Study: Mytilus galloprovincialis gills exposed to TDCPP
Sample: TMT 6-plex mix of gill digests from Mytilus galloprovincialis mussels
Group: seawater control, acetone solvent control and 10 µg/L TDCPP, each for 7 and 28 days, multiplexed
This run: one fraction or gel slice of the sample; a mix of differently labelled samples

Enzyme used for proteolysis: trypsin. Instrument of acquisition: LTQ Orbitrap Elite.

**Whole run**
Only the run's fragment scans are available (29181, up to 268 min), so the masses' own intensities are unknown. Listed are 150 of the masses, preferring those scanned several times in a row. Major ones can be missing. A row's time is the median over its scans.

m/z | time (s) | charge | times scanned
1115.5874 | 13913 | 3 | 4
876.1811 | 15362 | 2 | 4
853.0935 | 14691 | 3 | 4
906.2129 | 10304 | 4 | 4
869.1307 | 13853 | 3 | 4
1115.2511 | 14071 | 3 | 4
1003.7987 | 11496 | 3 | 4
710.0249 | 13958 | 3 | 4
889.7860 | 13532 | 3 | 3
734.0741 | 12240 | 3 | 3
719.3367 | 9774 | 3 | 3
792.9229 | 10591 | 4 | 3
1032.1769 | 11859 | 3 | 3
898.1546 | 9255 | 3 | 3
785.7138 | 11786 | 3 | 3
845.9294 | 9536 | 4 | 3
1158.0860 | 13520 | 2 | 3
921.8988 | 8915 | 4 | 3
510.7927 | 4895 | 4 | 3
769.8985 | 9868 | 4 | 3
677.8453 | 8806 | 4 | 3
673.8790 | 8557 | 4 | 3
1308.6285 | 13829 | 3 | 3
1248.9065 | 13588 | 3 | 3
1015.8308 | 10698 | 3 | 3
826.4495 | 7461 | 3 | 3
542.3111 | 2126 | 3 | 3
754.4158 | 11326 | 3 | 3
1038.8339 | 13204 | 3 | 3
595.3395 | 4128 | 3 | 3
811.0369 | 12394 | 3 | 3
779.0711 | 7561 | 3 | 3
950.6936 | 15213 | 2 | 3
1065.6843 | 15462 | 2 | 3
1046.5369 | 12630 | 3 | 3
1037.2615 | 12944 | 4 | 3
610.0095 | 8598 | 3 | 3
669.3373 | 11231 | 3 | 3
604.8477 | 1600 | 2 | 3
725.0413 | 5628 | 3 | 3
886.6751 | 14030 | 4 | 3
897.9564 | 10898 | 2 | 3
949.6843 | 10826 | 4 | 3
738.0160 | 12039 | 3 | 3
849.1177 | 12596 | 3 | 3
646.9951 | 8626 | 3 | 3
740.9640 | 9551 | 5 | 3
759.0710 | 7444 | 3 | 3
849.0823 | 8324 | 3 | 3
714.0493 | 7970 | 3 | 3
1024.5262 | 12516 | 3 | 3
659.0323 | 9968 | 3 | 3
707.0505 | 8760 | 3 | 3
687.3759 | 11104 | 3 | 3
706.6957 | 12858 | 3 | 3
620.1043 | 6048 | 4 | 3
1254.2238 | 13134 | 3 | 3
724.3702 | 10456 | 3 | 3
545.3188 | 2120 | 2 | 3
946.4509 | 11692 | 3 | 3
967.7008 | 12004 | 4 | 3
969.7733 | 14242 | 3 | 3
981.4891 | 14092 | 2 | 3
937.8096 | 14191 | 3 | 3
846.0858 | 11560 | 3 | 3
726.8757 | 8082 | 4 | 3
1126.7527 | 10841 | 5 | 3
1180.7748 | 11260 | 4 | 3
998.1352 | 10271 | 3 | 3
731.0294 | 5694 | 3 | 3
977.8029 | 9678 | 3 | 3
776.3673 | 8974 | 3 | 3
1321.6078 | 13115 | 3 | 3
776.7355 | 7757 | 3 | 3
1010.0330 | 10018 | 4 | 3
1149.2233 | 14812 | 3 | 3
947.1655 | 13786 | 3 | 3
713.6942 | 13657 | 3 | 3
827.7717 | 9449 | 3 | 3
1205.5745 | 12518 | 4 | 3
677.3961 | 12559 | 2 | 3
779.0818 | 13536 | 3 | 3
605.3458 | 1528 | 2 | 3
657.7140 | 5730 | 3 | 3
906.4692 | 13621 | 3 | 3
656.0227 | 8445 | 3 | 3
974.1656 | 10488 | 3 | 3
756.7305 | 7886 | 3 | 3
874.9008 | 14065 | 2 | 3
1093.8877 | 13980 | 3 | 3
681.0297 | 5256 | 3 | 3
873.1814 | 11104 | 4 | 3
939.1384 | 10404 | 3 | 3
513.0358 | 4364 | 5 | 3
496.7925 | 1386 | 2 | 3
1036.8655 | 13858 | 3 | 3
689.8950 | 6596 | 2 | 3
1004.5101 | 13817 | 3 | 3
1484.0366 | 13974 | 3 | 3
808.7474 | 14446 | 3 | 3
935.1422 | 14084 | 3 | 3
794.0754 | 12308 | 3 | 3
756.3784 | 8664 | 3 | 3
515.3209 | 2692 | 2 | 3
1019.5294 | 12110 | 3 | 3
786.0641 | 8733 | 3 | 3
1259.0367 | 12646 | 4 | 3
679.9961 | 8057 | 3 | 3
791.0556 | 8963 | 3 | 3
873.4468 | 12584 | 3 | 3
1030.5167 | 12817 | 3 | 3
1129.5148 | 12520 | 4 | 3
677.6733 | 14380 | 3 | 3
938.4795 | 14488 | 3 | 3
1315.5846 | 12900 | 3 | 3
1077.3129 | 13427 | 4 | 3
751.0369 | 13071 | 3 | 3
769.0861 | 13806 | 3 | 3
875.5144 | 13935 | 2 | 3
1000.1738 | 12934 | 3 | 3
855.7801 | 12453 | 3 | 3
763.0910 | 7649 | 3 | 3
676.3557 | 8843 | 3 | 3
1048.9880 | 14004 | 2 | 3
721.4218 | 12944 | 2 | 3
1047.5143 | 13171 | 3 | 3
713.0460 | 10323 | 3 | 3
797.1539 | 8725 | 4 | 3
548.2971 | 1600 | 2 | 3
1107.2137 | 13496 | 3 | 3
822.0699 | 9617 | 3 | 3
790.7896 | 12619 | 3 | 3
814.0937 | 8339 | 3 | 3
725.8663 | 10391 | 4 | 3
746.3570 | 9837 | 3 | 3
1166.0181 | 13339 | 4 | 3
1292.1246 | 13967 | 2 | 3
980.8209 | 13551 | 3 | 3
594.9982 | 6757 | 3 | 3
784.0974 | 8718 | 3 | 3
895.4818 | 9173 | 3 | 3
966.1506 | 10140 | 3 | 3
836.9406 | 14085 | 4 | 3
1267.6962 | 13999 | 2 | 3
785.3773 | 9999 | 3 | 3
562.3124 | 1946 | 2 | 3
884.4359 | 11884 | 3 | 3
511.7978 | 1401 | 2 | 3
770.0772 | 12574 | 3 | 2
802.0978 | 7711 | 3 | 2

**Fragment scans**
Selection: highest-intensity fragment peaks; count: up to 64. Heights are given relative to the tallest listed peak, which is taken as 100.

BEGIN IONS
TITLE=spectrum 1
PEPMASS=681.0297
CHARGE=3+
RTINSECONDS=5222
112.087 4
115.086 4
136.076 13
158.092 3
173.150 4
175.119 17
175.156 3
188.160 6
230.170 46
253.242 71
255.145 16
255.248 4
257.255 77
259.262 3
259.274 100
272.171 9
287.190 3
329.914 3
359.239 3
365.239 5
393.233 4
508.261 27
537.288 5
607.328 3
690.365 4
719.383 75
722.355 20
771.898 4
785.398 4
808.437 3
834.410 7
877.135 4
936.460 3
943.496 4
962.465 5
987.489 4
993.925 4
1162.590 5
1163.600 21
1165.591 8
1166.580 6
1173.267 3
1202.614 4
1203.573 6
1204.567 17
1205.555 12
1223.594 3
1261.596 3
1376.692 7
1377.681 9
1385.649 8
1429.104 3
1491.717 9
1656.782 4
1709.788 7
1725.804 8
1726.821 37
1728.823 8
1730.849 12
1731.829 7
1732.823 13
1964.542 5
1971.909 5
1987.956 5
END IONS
Labelled peaks: y1 +R (175.12) | y2 +P (272.17) | y6 (719.38) | y7 +D (834.41) | y8 +Q (962.47) | b1 +[+229.1629]-Y (393.23) | b2 +D (508.26) | b3 +V (607.33) | b4 +D (722.36) | b8^2 (690.37) | b9^2 +Y (771.90) | y1-17 (158.09) | y2-17 (255.15) | a1 (365.24) | imm. R-17 (112.09) | imm. Y (136.08) | whole tag (230.17)
Proposed peptide: [+229.1629]-YDVDK[+229.1629]QDGYVQPR, probability 99%

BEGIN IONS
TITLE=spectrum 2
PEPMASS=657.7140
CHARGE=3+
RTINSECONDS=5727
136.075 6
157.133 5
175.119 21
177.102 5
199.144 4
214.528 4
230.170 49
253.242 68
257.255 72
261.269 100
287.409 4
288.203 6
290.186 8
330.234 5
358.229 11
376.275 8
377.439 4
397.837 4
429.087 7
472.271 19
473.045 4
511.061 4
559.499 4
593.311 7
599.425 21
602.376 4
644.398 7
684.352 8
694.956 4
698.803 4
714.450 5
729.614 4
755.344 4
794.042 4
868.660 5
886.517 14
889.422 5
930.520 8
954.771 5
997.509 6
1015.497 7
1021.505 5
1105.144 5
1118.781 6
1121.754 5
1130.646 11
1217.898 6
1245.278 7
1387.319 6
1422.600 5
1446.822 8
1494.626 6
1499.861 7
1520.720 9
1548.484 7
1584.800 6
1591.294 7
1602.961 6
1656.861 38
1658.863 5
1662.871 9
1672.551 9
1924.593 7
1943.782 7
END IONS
Labelled peaks: y1 +R (175.12) | y2 +I (288.20) | y5 +VVL (599.43) | y6 +D (714.45) | y8 +SE (930.52) | y9^2 +K[+229.1629] (644.40) | y11 +PD (1499.86) | b1 +[+229.1629]-Q (358.23) | b2 +N (472.27) | b4 +PD (684.35) | a1 (330.23) | whole tag (230.17)
Proposed peptide: [+229.1629]-QNPDK[+229.1629]SEDVVLIR, probability 99%

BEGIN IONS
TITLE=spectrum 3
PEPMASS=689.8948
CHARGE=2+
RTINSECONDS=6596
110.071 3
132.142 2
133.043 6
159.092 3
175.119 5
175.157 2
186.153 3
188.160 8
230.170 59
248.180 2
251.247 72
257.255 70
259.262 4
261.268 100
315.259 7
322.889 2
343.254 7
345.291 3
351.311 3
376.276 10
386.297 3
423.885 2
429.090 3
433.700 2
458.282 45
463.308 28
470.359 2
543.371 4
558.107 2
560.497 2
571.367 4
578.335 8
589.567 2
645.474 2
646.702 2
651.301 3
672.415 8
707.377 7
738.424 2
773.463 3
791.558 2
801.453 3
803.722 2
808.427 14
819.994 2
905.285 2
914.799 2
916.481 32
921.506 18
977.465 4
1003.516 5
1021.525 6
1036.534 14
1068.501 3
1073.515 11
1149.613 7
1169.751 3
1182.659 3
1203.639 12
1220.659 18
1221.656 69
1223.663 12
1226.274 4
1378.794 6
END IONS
Labelled peaks: y1 +K[+229.1629] (376.28) | y2 +S (463.31) | y3 +D (578.34) | y4 +E (707.38) | y5 +T (808.43) | y6 +L (921.51) | y7 +D (1036.53) | b1 +[+229.1629]-L (343.25) | b2 +D (458.28) | b3 +L (571.37) | b4 +T (672.42) | b5 +E (801.45) | b6 +D (916.48) | b7 +S (1003.52) | a1 (315.26) | a3 (543.37) | a5 (773.46) | whole tag (230.17)
Proposed peptide: [+229.1629]-LDLTEDSK[+229.1629], probability 99%

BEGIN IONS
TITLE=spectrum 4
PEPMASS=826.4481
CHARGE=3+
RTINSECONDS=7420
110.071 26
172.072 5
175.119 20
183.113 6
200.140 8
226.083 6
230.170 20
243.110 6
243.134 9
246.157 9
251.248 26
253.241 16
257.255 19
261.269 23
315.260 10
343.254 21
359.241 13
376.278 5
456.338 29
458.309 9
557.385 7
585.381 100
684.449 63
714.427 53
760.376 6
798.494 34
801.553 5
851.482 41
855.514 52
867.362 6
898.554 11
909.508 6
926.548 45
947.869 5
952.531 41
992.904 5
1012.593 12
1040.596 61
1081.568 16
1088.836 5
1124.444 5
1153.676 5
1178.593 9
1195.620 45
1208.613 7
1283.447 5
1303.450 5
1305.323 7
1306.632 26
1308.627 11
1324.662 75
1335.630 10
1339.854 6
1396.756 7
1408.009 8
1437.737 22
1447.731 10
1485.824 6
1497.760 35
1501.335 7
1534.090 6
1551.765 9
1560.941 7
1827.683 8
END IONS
Labelled peaks: y1 +R (175.12) | y2 +A (246.16) | y3 +I (359.24) | y4 +V (458.31) | y6 +QQ (714.43) | y7 +H (851.48) | y8 +T (952.53) | y9 +E (1081.57) | y10 +N (1195.62) | y11 +E (1324.66) | y12 +I (1437.74) | b1 +[+229.1629]-I (343.25) | b2 +L (456.34) | b3 +E (585.38) | b4 +V (684.45) | b5 +N (798.49) | b6 +G (855.51) | b7 +A (926.55) | b8 +N (1040.60) | b9 +I (1153.68) | b11 +EN (1396.76) | y10-17 (1178.59) | a1 (315.26) | a3 (557.39) | a7 (898.55) | a8 (1012.59) | internal-NG (172.07) | internal-NGA (243.11) | internal-LE (243.13) | imm. H (110.07) | whole tag (230.17)
Proposed peptide: [+229.1629]-ILEVNGANIENETHQQVIAR, probability 99%

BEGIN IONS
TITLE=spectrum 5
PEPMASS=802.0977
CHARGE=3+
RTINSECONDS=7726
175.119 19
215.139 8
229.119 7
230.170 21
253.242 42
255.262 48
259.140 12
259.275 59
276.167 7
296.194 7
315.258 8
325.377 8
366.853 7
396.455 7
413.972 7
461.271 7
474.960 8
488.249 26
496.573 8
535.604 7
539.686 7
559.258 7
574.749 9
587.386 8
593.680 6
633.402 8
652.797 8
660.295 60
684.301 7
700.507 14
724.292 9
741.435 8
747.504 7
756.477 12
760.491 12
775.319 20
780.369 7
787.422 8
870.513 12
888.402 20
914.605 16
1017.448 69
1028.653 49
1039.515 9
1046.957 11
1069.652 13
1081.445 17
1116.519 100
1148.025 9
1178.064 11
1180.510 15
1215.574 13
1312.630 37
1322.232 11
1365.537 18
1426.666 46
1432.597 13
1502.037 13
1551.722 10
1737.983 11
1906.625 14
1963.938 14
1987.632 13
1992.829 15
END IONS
Labelled peaks: y1 +R (175.12) | y2 +T (276.17) | y6 (724.29) | y9 +ELD (1081.45) | y10 +V (1180.51) | b2 +[+229.1629]-IK[+229.1629] (700.51) | b4 +VD (914.61) | b5 +N (1028.65) | y2-17 (259.14) | y4-64 (488.25) | y6-64 (660.30) | y7-64 (775.32) | y8-64 (888.40) | y9-64 (1017.45) | y10-64 (1116.52) | y12-64 (1312.63) | a1 (315.26) | whole tag (230.17)
Proposed peptide: [+229.1629]-IK[+229.1629]VDNPVVELDGDEM[+15.9949]TR, probability 99%

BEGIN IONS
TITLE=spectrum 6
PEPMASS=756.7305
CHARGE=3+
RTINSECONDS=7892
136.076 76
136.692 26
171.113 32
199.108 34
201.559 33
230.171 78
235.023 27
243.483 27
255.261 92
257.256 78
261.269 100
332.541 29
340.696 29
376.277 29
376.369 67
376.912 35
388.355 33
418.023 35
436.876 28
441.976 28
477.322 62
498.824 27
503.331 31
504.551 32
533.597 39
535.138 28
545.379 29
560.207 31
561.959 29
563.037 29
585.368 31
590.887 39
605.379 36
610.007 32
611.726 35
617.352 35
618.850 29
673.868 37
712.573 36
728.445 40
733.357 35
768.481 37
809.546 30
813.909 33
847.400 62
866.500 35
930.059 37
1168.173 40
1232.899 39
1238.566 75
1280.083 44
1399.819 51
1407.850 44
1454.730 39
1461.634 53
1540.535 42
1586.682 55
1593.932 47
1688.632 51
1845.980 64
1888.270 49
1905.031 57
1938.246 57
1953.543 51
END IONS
Labelled peaks: y1 +K[+229.1629] (376.28) | y2 +T (477.32) | y3 +Q (605.38) | b5 (733.36) | b6 +N (847.40) | b9 +YLD (1238.57) | imm. Y (136.08) | whole tag (230.17)
Proposed peptide: [+229.1629]-TASDENYLDPTNLQTK[+229.1629], probability 90%

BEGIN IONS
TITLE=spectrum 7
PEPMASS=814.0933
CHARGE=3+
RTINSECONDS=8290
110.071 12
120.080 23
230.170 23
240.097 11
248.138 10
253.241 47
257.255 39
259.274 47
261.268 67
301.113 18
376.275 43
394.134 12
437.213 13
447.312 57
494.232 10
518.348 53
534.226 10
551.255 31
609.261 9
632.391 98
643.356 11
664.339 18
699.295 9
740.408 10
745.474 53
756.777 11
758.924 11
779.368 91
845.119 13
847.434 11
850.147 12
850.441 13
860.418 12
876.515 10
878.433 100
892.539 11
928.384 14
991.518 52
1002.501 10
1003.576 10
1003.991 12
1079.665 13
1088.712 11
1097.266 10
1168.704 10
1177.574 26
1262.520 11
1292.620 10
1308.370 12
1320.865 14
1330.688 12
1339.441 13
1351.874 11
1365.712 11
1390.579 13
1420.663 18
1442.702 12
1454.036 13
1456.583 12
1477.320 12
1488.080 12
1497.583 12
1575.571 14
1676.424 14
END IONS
Labelled peaks: y1 +K[+229.1629] (376.28) | y2 +A (447.31) | y3 +A (518.35) | y4 +N (632.39) | y5 +I (745.47) | y6 +F (892.54) | b4 (437.21) | b5 +N (551.26) | b6 +I (664.34) | b7 +D (779.37) | b8 +V (878.43) | b9 +L (991.52) | b11 +EG (1177.57) | b13 +NE (1420.66) | y7-17 (1003.58) | b5-17 (534.23) | b8-18 (860.42) | a8 (850.44) | internal-EGN (301.11) | internal-EHNI (494.23) | imm. H (110.07) | imm. F (120.08) | whole tag (230.17)
Proposed peptide: LGEHNIDVLEGNEQFINAAK[+229.1629], probability 99%

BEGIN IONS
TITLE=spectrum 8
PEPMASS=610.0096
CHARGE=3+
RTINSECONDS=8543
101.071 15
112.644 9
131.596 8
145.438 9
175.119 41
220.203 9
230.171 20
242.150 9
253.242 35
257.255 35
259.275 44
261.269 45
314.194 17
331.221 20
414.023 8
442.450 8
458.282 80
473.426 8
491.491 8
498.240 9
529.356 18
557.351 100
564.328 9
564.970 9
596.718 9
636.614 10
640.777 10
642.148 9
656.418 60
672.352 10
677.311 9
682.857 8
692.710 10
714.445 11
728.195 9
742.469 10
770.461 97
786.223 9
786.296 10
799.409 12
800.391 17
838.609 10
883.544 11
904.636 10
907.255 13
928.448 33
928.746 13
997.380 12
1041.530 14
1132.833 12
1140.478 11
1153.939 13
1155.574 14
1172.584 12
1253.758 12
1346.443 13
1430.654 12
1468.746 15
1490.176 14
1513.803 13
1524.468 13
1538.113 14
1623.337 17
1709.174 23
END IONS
Labelled peaks: y1 +R (175.12) | y2 +R (331.22) | b2 +[+229.1629]-LD (458.28) | b3 +V (557.35) | b4 +V (656.42) | b5 +N (770.46) | b6 +L (883.54) | y2-17 (314.19) | y6-18 (799.41) | y6-17 (800.39) | y7-17 (928.45) | y8-17 (1041.53) | y9-17 (1155.57) | y12-17 (1468.75) | a3 (529.36) | a5 (742.47) | internal-LQ (242.15) | imm. Q (101.07) | whole tag (230.17)
Proposed peptide: [+229.1629]-LDVVNLQEELDRR, probability 99%

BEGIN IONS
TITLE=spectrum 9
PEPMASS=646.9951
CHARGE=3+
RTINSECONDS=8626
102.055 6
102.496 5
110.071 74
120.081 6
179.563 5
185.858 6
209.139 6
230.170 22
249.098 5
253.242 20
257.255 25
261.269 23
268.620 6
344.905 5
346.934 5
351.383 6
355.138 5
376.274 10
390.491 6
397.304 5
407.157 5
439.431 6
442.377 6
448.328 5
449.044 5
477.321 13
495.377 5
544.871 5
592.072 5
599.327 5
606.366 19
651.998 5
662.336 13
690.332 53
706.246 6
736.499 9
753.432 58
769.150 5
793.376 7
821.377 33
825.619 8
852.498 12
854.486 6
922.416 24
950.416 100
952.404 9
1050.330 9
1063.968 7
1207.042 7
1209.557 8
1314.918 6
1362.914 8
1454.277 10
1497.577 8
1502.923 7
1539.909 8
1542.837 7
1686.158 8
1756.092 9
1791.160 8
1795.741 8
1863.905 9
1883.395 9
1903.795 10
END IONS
Labelled peaks: y1 +K[+229.1629] (376.27) | y2 +T (477.32) | y3 +E (606.37) | y4 +F (753.43) | y5 +V (852.50) | b4 (690.33) | b5 +M (821.38) | b6 +E (950.42) | a4 (662.34) | a5 (793.38) | a6 (922.42) | imm. E (102.06) | imm. H (110.07) | imm. F (120.08) | whole tag (230.17)
Proposed peptide: [+229.1629]-MEAEMEHVFETK[+229.1629], probability 99%

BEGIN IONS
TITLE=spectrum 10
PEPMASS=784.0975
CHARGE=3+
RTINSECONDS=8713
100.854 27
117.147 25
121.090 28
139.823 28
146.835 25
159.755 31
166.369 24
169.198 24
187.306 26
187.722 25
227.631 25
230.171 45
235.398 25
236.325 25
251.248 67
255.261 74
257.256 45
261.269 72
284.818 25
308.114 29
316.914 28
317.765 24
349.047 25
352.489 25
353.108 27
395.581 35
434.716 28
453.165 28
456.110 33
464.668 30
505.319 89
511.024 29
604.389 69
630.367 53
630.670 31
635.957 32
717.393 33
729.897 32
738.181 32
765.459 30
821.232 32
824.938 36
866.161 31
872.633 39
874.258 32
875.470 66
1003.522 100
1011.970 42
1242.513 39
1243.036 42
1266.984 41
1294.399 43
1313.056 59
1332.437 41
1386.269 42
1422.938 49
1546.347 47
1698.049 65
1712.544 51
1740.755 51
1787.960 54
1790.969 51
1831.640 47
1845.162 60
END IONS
Labelled peaks: y2 +EK[+229.1629] (505.32) | y3 +V (604.39) | b4 (630.37) | b5 +S (717.39) | b7 +GT (875.47) | b8 +Q (1003.52) | y11-17^2 (729.90) | whole tag (230.17)
Proposed peptide: [+229.1629]-VEATSGTQVTDVTDIVEK[+229.1629], probability 90%

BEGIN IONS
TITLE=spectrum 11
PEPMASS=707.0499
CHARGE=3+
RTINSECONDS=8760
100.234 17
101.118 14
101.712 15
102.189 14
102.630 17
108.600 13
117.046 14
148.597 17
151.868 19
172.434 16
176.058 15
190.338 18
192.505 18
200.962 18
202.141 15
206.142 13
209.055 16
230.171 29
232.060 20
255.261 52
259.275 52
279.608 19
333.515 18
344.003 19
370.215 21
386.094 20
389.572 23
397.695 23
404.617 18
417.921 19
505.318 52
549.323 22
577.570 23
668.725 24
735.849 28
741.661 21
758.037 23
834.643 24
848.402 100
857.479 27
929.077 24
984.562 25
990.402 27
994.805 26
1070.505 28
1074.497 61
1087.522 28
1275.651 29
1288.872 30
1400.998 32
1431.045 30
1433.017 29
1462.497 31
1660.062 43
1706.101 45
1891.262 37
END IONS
Labelled peaks: y2 +EK[+229.1629] (505.32) | b6 (848.40) | b8 +PE (1074.50) | whole tag (230.17)
Proposed peptide: [+229.1629]-SMVGEDPELVSQIEK[+229.1629], probability 60%; other, probability 40%

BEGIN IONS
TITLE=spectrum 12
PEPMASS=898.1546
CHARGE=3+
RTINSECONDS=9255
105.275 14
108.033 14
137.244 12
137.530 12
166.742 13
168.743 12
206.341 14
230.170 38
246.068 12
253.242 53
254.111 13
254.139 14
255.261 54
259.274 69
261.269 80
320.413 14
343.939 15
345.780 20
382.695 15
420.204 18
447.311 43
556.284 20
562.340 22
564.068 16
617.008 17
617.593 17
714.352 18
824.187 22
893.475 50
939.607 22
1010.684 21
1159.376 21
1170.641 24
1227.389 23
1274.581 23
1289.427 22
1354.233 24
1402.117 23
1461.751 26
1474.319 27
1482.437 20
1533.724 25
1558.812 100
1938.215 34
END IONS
Labelled peaks: y2 +AK[+229.1629] (447.31) | y3 +D (562.34) | y6 +TTE (893.48) | b9 (1558.81) | b4-18 (939.61) | whole tag (230.17)
Proposed peptide: [+229.1629]-QK[+229.1629]IEELEDDLQTTEDAK[+229.1629], probability 90%

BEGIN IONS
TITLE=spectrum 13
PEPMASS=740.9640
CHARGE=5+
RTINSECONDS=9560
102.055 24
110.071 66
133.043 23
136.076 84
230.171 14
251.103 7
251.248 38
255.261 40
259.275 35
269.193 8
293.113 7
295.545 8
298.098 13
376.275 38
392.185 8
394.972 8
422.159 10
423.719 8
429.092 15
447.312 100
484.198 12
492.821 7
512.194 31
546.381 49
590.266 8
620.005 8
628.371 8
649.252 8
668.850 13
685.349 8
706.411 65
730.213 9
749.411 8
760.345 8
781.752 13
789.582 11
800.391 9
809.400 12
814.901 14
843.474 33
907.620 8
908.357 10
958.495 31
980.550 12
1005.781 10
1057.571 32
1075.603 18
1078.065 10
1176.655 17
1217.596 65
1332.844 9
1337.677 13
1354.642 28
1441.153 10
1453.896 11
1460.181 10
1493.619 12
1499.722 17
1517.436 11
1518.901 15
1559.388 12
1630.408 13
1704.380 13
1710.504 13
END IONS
Labelled peaks: y1 +K[+229.1629] (376.28) | y2 +A (447.31) | y3 +V (546.38) | y4 +C[+57.0215] (706.41) | y5 +H (843.47) | y6 +D (958.50) | y7 +V (1057.57) | y8 +C[+57.0215] (1217.60) | y9 +H (1354.64) | b5 (1075.60) | b6 +T (1176.66) | b7^2 +C[+57.0215] (668.85) | b8 +Y (1499.72) | b9^2 +E (814.90) | y11-17^2 (800.39) | internal-YE (293.11) | internal-HC[+57.0215] (298.10) | internal-HC[+57.0215]VD (512.19) | imm. E (102.06) | imm. H (110.07) | imm. C(cam) (133.04) | imm. Y (136.08) | whole tag (230.17)
Proposed peptide: [+229.1629]-K[+229.1629]ETEETC[+57.0215]YEEVLDYVHC[+57.0215]VDHC[+57.0215]VAK[+229.1629], probability 99%

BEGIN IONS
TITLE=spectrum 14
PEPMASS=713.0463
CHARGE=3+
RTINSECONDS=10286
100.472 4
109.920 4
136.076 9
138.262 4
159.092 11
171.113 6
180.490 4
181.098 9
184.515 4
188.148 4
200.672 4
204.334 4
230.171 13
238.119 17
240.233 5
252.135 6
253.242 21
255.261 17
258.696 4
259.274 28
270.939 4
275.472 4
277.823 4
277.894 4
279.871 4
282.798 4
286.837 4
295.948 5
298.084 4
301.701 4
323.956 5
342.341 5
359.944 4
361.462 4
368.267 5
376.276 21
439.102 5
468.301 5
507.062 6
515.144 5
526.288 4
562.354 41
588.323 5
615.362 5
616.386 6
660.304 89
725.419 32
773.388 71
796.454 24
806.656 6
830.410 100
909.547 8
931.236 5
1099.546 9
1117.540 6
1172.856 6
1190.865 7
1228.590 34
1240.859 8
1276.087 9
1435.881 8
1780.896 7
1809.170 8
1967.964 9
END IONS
Labelled peaks: y1 +K[+229.1629] (376.28) | y2 +W (562.35) | y3 +Y (725.42) | y4 +A (796.45) | y5 +L (909.55) | b4 (660.30) | b5 +I (773.39) | b6 +G (830.41) | b9 +PTA (1099.55) | b10 +E (1228.59) | internal-IG (171.11) | imm. Y (136.08) | imm. W (159.09) | whole tag (230.17)
Proposed peptide: [+229.1629]-EADDIGPTAELAYWK[+229.1629], probability 99%

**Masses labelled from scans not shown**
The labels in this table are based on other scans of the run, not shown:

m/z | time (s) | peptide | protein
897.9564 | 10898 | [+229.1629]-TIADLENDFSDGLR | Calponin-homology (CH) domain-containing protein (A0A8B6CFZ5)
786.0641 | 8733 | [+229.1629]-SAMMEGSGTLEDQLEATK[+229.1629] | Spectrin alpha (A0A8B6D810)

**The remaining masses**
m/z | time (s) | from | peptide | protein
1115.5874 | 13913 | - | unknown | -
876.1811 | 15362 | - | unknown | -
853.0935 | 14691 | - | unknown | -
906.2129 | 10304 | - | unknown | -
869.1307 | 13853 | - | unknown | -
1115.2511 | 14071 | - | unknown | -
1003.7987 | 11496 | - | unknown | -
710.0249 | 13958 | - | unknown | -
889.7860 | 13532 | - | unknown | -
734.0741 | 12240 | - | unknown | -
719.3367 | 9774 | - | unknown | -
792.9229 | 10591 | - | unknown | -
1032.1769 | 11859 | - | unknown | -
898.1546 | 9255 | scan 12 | [+229.1629]-QK[+229.1629]IEELEDDLQTTEDAK[+229.1629] | Myosin heavy chain (A0A8B6EPW8)
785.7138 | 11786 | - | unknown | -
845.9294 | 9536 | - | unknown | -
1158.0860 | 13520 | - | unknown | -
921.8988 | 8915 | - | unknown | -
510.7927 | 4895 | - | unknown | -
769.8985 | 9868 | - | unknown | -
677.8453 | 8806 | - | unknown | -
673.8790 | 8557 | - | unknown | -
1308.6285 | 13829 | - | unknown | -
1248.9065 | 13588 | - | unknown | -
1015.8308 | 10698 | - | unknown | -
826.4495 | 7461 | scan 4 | [+229.1629]-ILEVNGANIENETHQQVIAR | Na(+)/H(+) exchange regulatory cofactor NHE-RF1 (A0A8B6EU84)
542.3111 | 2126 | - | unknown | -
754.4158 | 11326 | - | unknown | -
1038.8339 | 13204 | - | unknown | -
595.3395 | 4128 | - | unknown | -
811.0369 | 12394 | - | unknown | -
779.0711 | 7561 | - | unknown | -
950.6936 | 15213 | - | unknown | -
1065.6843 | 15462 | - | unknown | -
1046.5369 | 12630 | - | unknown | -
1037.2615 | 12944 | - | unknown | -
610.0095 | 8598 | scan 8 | [+229.1629]-LDVVNLQEELDRR | Dynein light intermediate chain, axonemal (A0A8B6HSL7)
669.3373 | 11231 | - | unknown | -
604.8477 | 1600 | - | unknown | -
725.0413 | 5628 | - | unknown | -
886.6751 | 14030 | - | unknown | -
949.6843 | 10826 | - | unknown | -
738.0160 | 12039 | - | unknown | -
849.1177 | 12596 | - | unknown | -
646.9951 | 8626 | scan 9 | [+229.1629]-MEAEMEHVFETK[+229.1629] | Septin 7 (A0A8B6EAT0)
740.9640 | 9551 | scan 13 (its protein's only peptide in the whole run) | [+229.1629]-K[+229.1629]ETEETC[+57.0215]YEEVLDYVHC[+57.0215]VDHC[+57.0215]VAK[+229.1629] | Cytochrome b-c1 complex subunit 6 (A0A8B6F2U6) (rests on one peptide)
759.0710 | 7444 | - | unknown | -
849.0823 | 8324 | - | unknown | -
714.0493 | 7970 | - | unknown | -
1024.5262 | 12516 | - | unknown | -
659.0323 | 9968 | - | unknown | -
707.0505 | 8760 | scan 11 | [+229.1629]-SMVGEDPELVSQIEK[+229.1629] (uncertain) | Peroxin-19 (A0A8B6D3K4), if the peptide is right
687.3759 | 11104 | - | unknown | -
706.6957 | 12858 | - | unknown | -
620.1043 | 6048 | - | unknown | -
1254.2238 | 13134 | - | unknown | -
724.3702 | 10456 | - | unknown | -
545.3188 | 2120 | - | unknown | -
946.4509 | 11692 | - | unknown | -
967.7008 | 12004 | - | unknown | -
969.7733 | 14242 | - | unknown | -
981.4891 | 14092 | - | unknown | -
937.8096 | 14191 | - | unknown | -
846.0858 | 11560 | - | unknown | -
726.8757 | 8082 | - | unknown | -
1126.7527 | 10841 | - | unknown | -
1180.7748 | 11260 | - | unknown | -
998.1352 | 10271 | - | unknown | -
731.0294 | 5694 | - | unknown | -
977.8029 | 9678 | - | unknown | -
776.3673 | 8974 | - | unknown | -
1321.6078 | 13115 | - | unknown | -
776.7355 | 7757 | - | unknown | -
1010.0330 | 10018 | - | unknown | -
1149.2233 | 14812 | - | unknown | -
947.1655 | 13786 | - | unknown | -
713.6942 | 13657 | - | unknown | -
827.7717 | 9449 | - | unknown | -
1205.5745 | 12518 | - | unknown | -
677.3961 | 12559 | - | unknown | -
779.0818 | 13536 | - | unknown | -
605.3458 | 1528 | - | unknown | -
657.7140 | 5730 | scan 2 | [+229.1629]-QNPDK[+229.1629]SEDVVLIR | Dynein heavy chain, axonemal (A0A8B6E1I1)
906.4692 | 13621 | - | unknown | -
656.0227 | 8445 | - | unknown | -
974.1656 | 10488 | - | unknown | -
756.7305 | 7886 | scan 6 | [+229.1629]-TASDENYLDPTNLQTK[+229.1629] | Spectrin alpha (A0A8B6D810)
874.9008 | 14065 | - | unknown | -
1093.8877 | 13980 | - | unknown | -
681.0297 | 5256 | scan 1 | [+229.1629]-YDVDK[+229.1629]QDGYVQPR | Ropporin-1-like protein (A0A8B6FG53)
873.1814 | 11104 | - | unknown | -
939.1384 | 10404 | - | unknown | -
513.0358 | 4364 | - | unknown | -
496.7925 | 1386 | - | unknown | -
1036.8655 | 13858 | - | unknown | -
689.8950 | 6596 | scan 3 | [+229.1629]-LDLTEDSK[+229.1629] | C-type lectin domain-containing protein (A0A8B6DK50)
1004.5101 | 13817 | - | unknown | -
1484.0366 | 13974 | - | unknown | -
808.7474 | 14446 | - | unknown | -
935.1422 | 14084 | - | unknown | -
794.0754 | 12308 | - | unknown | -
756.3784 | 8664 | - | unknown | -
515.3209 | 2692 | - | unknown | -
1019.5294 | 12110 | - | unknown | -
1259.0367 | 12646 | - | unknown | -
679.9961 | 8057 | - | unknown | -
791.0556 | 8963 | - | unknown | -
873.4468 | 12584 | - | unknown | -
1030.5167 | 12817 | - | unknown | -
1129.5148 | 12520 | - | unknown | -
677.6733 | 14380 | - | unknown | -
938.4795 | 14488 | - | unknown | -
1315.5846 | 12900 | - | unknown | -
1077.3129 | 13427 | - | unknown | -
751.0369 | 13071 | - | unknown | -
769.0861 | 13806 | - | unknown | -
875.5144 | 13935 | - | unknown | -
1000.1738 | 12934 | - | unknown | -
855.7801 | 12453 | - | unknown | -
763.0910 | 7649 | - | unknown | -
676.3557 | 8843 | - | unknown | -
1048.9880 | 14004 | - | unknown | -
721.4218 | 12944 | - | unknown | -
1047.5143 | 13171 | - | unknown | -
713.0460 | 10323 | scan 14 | [+229.1629]-EADDIGPTAELAYWK[+229.1629] | Dynein heavy chain, axonemal (A0A8B6FT09)
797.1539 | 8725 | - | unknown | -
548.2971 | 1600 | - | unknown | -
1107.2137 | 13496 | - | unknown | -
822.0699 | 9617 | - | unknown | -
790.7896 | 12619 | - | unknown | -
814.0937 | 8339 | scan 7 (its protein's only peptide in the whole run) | LGEHNIDVLEGNEQFINAAK[+229.1629] | Trypsin (P00761) of Sus scrofa, a contaminant (rests on one peptide)
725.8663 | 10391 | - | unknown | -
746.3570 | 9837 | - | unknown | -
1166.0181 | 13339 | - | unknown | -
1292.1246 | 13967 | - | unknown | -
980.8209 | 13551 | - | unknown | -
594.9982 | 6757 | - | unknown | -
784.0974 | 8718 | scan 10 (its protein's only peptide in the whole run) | [+229.1629]-VEATSGTQVTDVTDIVEK[+229.1629] | CD109 antigen (A0A8B6BTN2) (rests on one peptide)
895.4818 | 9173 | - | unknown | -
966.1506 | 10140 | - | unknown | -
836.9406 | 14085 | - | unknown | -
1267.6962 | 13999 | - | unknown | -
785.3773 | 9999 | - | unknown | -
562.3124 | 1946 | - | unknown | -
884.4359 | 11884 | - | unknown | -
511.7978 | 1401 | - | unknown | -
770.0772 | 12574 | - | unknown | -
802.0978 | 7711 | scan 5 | [+229.1629]-IK[+229.1629]VDNPVVELDGDEM[+15.9949]TR | Isocitrate dehydrogenase [NADP] (I1VYX3)

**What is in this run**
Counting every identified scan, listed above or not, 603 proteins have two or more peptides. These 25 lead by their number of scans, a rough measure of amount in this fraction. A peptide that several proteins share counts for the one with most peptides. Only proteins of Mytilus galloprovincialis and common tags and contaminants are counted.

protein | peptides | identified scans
Rootletin (MGAL_10B030738, A0A8B6DTX0) | 52 | 64
Tubulin beta chain (MGAL_10B065237, A0A8B6EYF6) | 13 | 37
Actin (MGAL_10B092169A, A0A8B6GYR0) | 12 | 36
Myosin heavy chain (MGAL_10B062845, A0A8B6EPW8) | 29 | 33
Spectrin alpha (MGAL_10B045158, A0A8B6D810) | 27 | 33
Uncharacterized protein (MGAL_10B077567, A0A8B6HIV7) | 20 | 30
Myosin heavy chain (MHC, Q9U0S7) | 22 | 27
Putative C1q domain containing protein MgC1q6 (MgC1q6, F0V443) | 10 | 26
Calponin-homology (CH) domain-containing protein (MGAL_10B092334B, A0A8B6CDM1) | 17 | 19
SCO-spondin (MGAL_10B040589, A0A8B6DPQ0) | 16 | 19
Tropomyosin (P91958) | 15 | 19
Paramyosin (O96064) | 16 | 18
Heat shock protein 90kDa beta (MGAL_10B072105, A0A8B6BR27) | 13 | 18
Collagen, type VI, alpha (MGAL_10B022863, A0A8B6H779) | 15 | 17
Na(+)/H(+) exchange regulatory cofactor NHE-RF1 (MGAL_10B090183, A0A8B6EU84) | 9 | 17
Dynein heavy chain, axonemal (MGAL_10B063050, A0A8B6DPS1) | 16 | 16
Heat shock 70kDa protein 1/8 (MGAL_10B072421, A0A8B6E734) | 12 | 16
Major vault protein (MGAL_10B062589, A0A8B6C847) | 10 | 15
ATP synthase subunit alpha (MGAL_10B056553, A0A8B6CRC1) | 10 | 15
Tubulin alpha chain (MGAL_10B051705, A0A8B6E981) | 6 | 15
Uncharacterized protein (MGAL_10B054671, A0A8B6E647) | 14 | 14
Tektin (MGAL_10B089700, A0A8B6FPY5) | 12 | 13
Radixin (MGAL_10B004859, A0A8B6D723) | 11 | 13
Spectrin beta chain (MGAL_10B079156, A0A8B6DD73) | 11 | 13
Creatine kinase (MGAL_10B039074, A0A8B6G3F1) | 9 | 13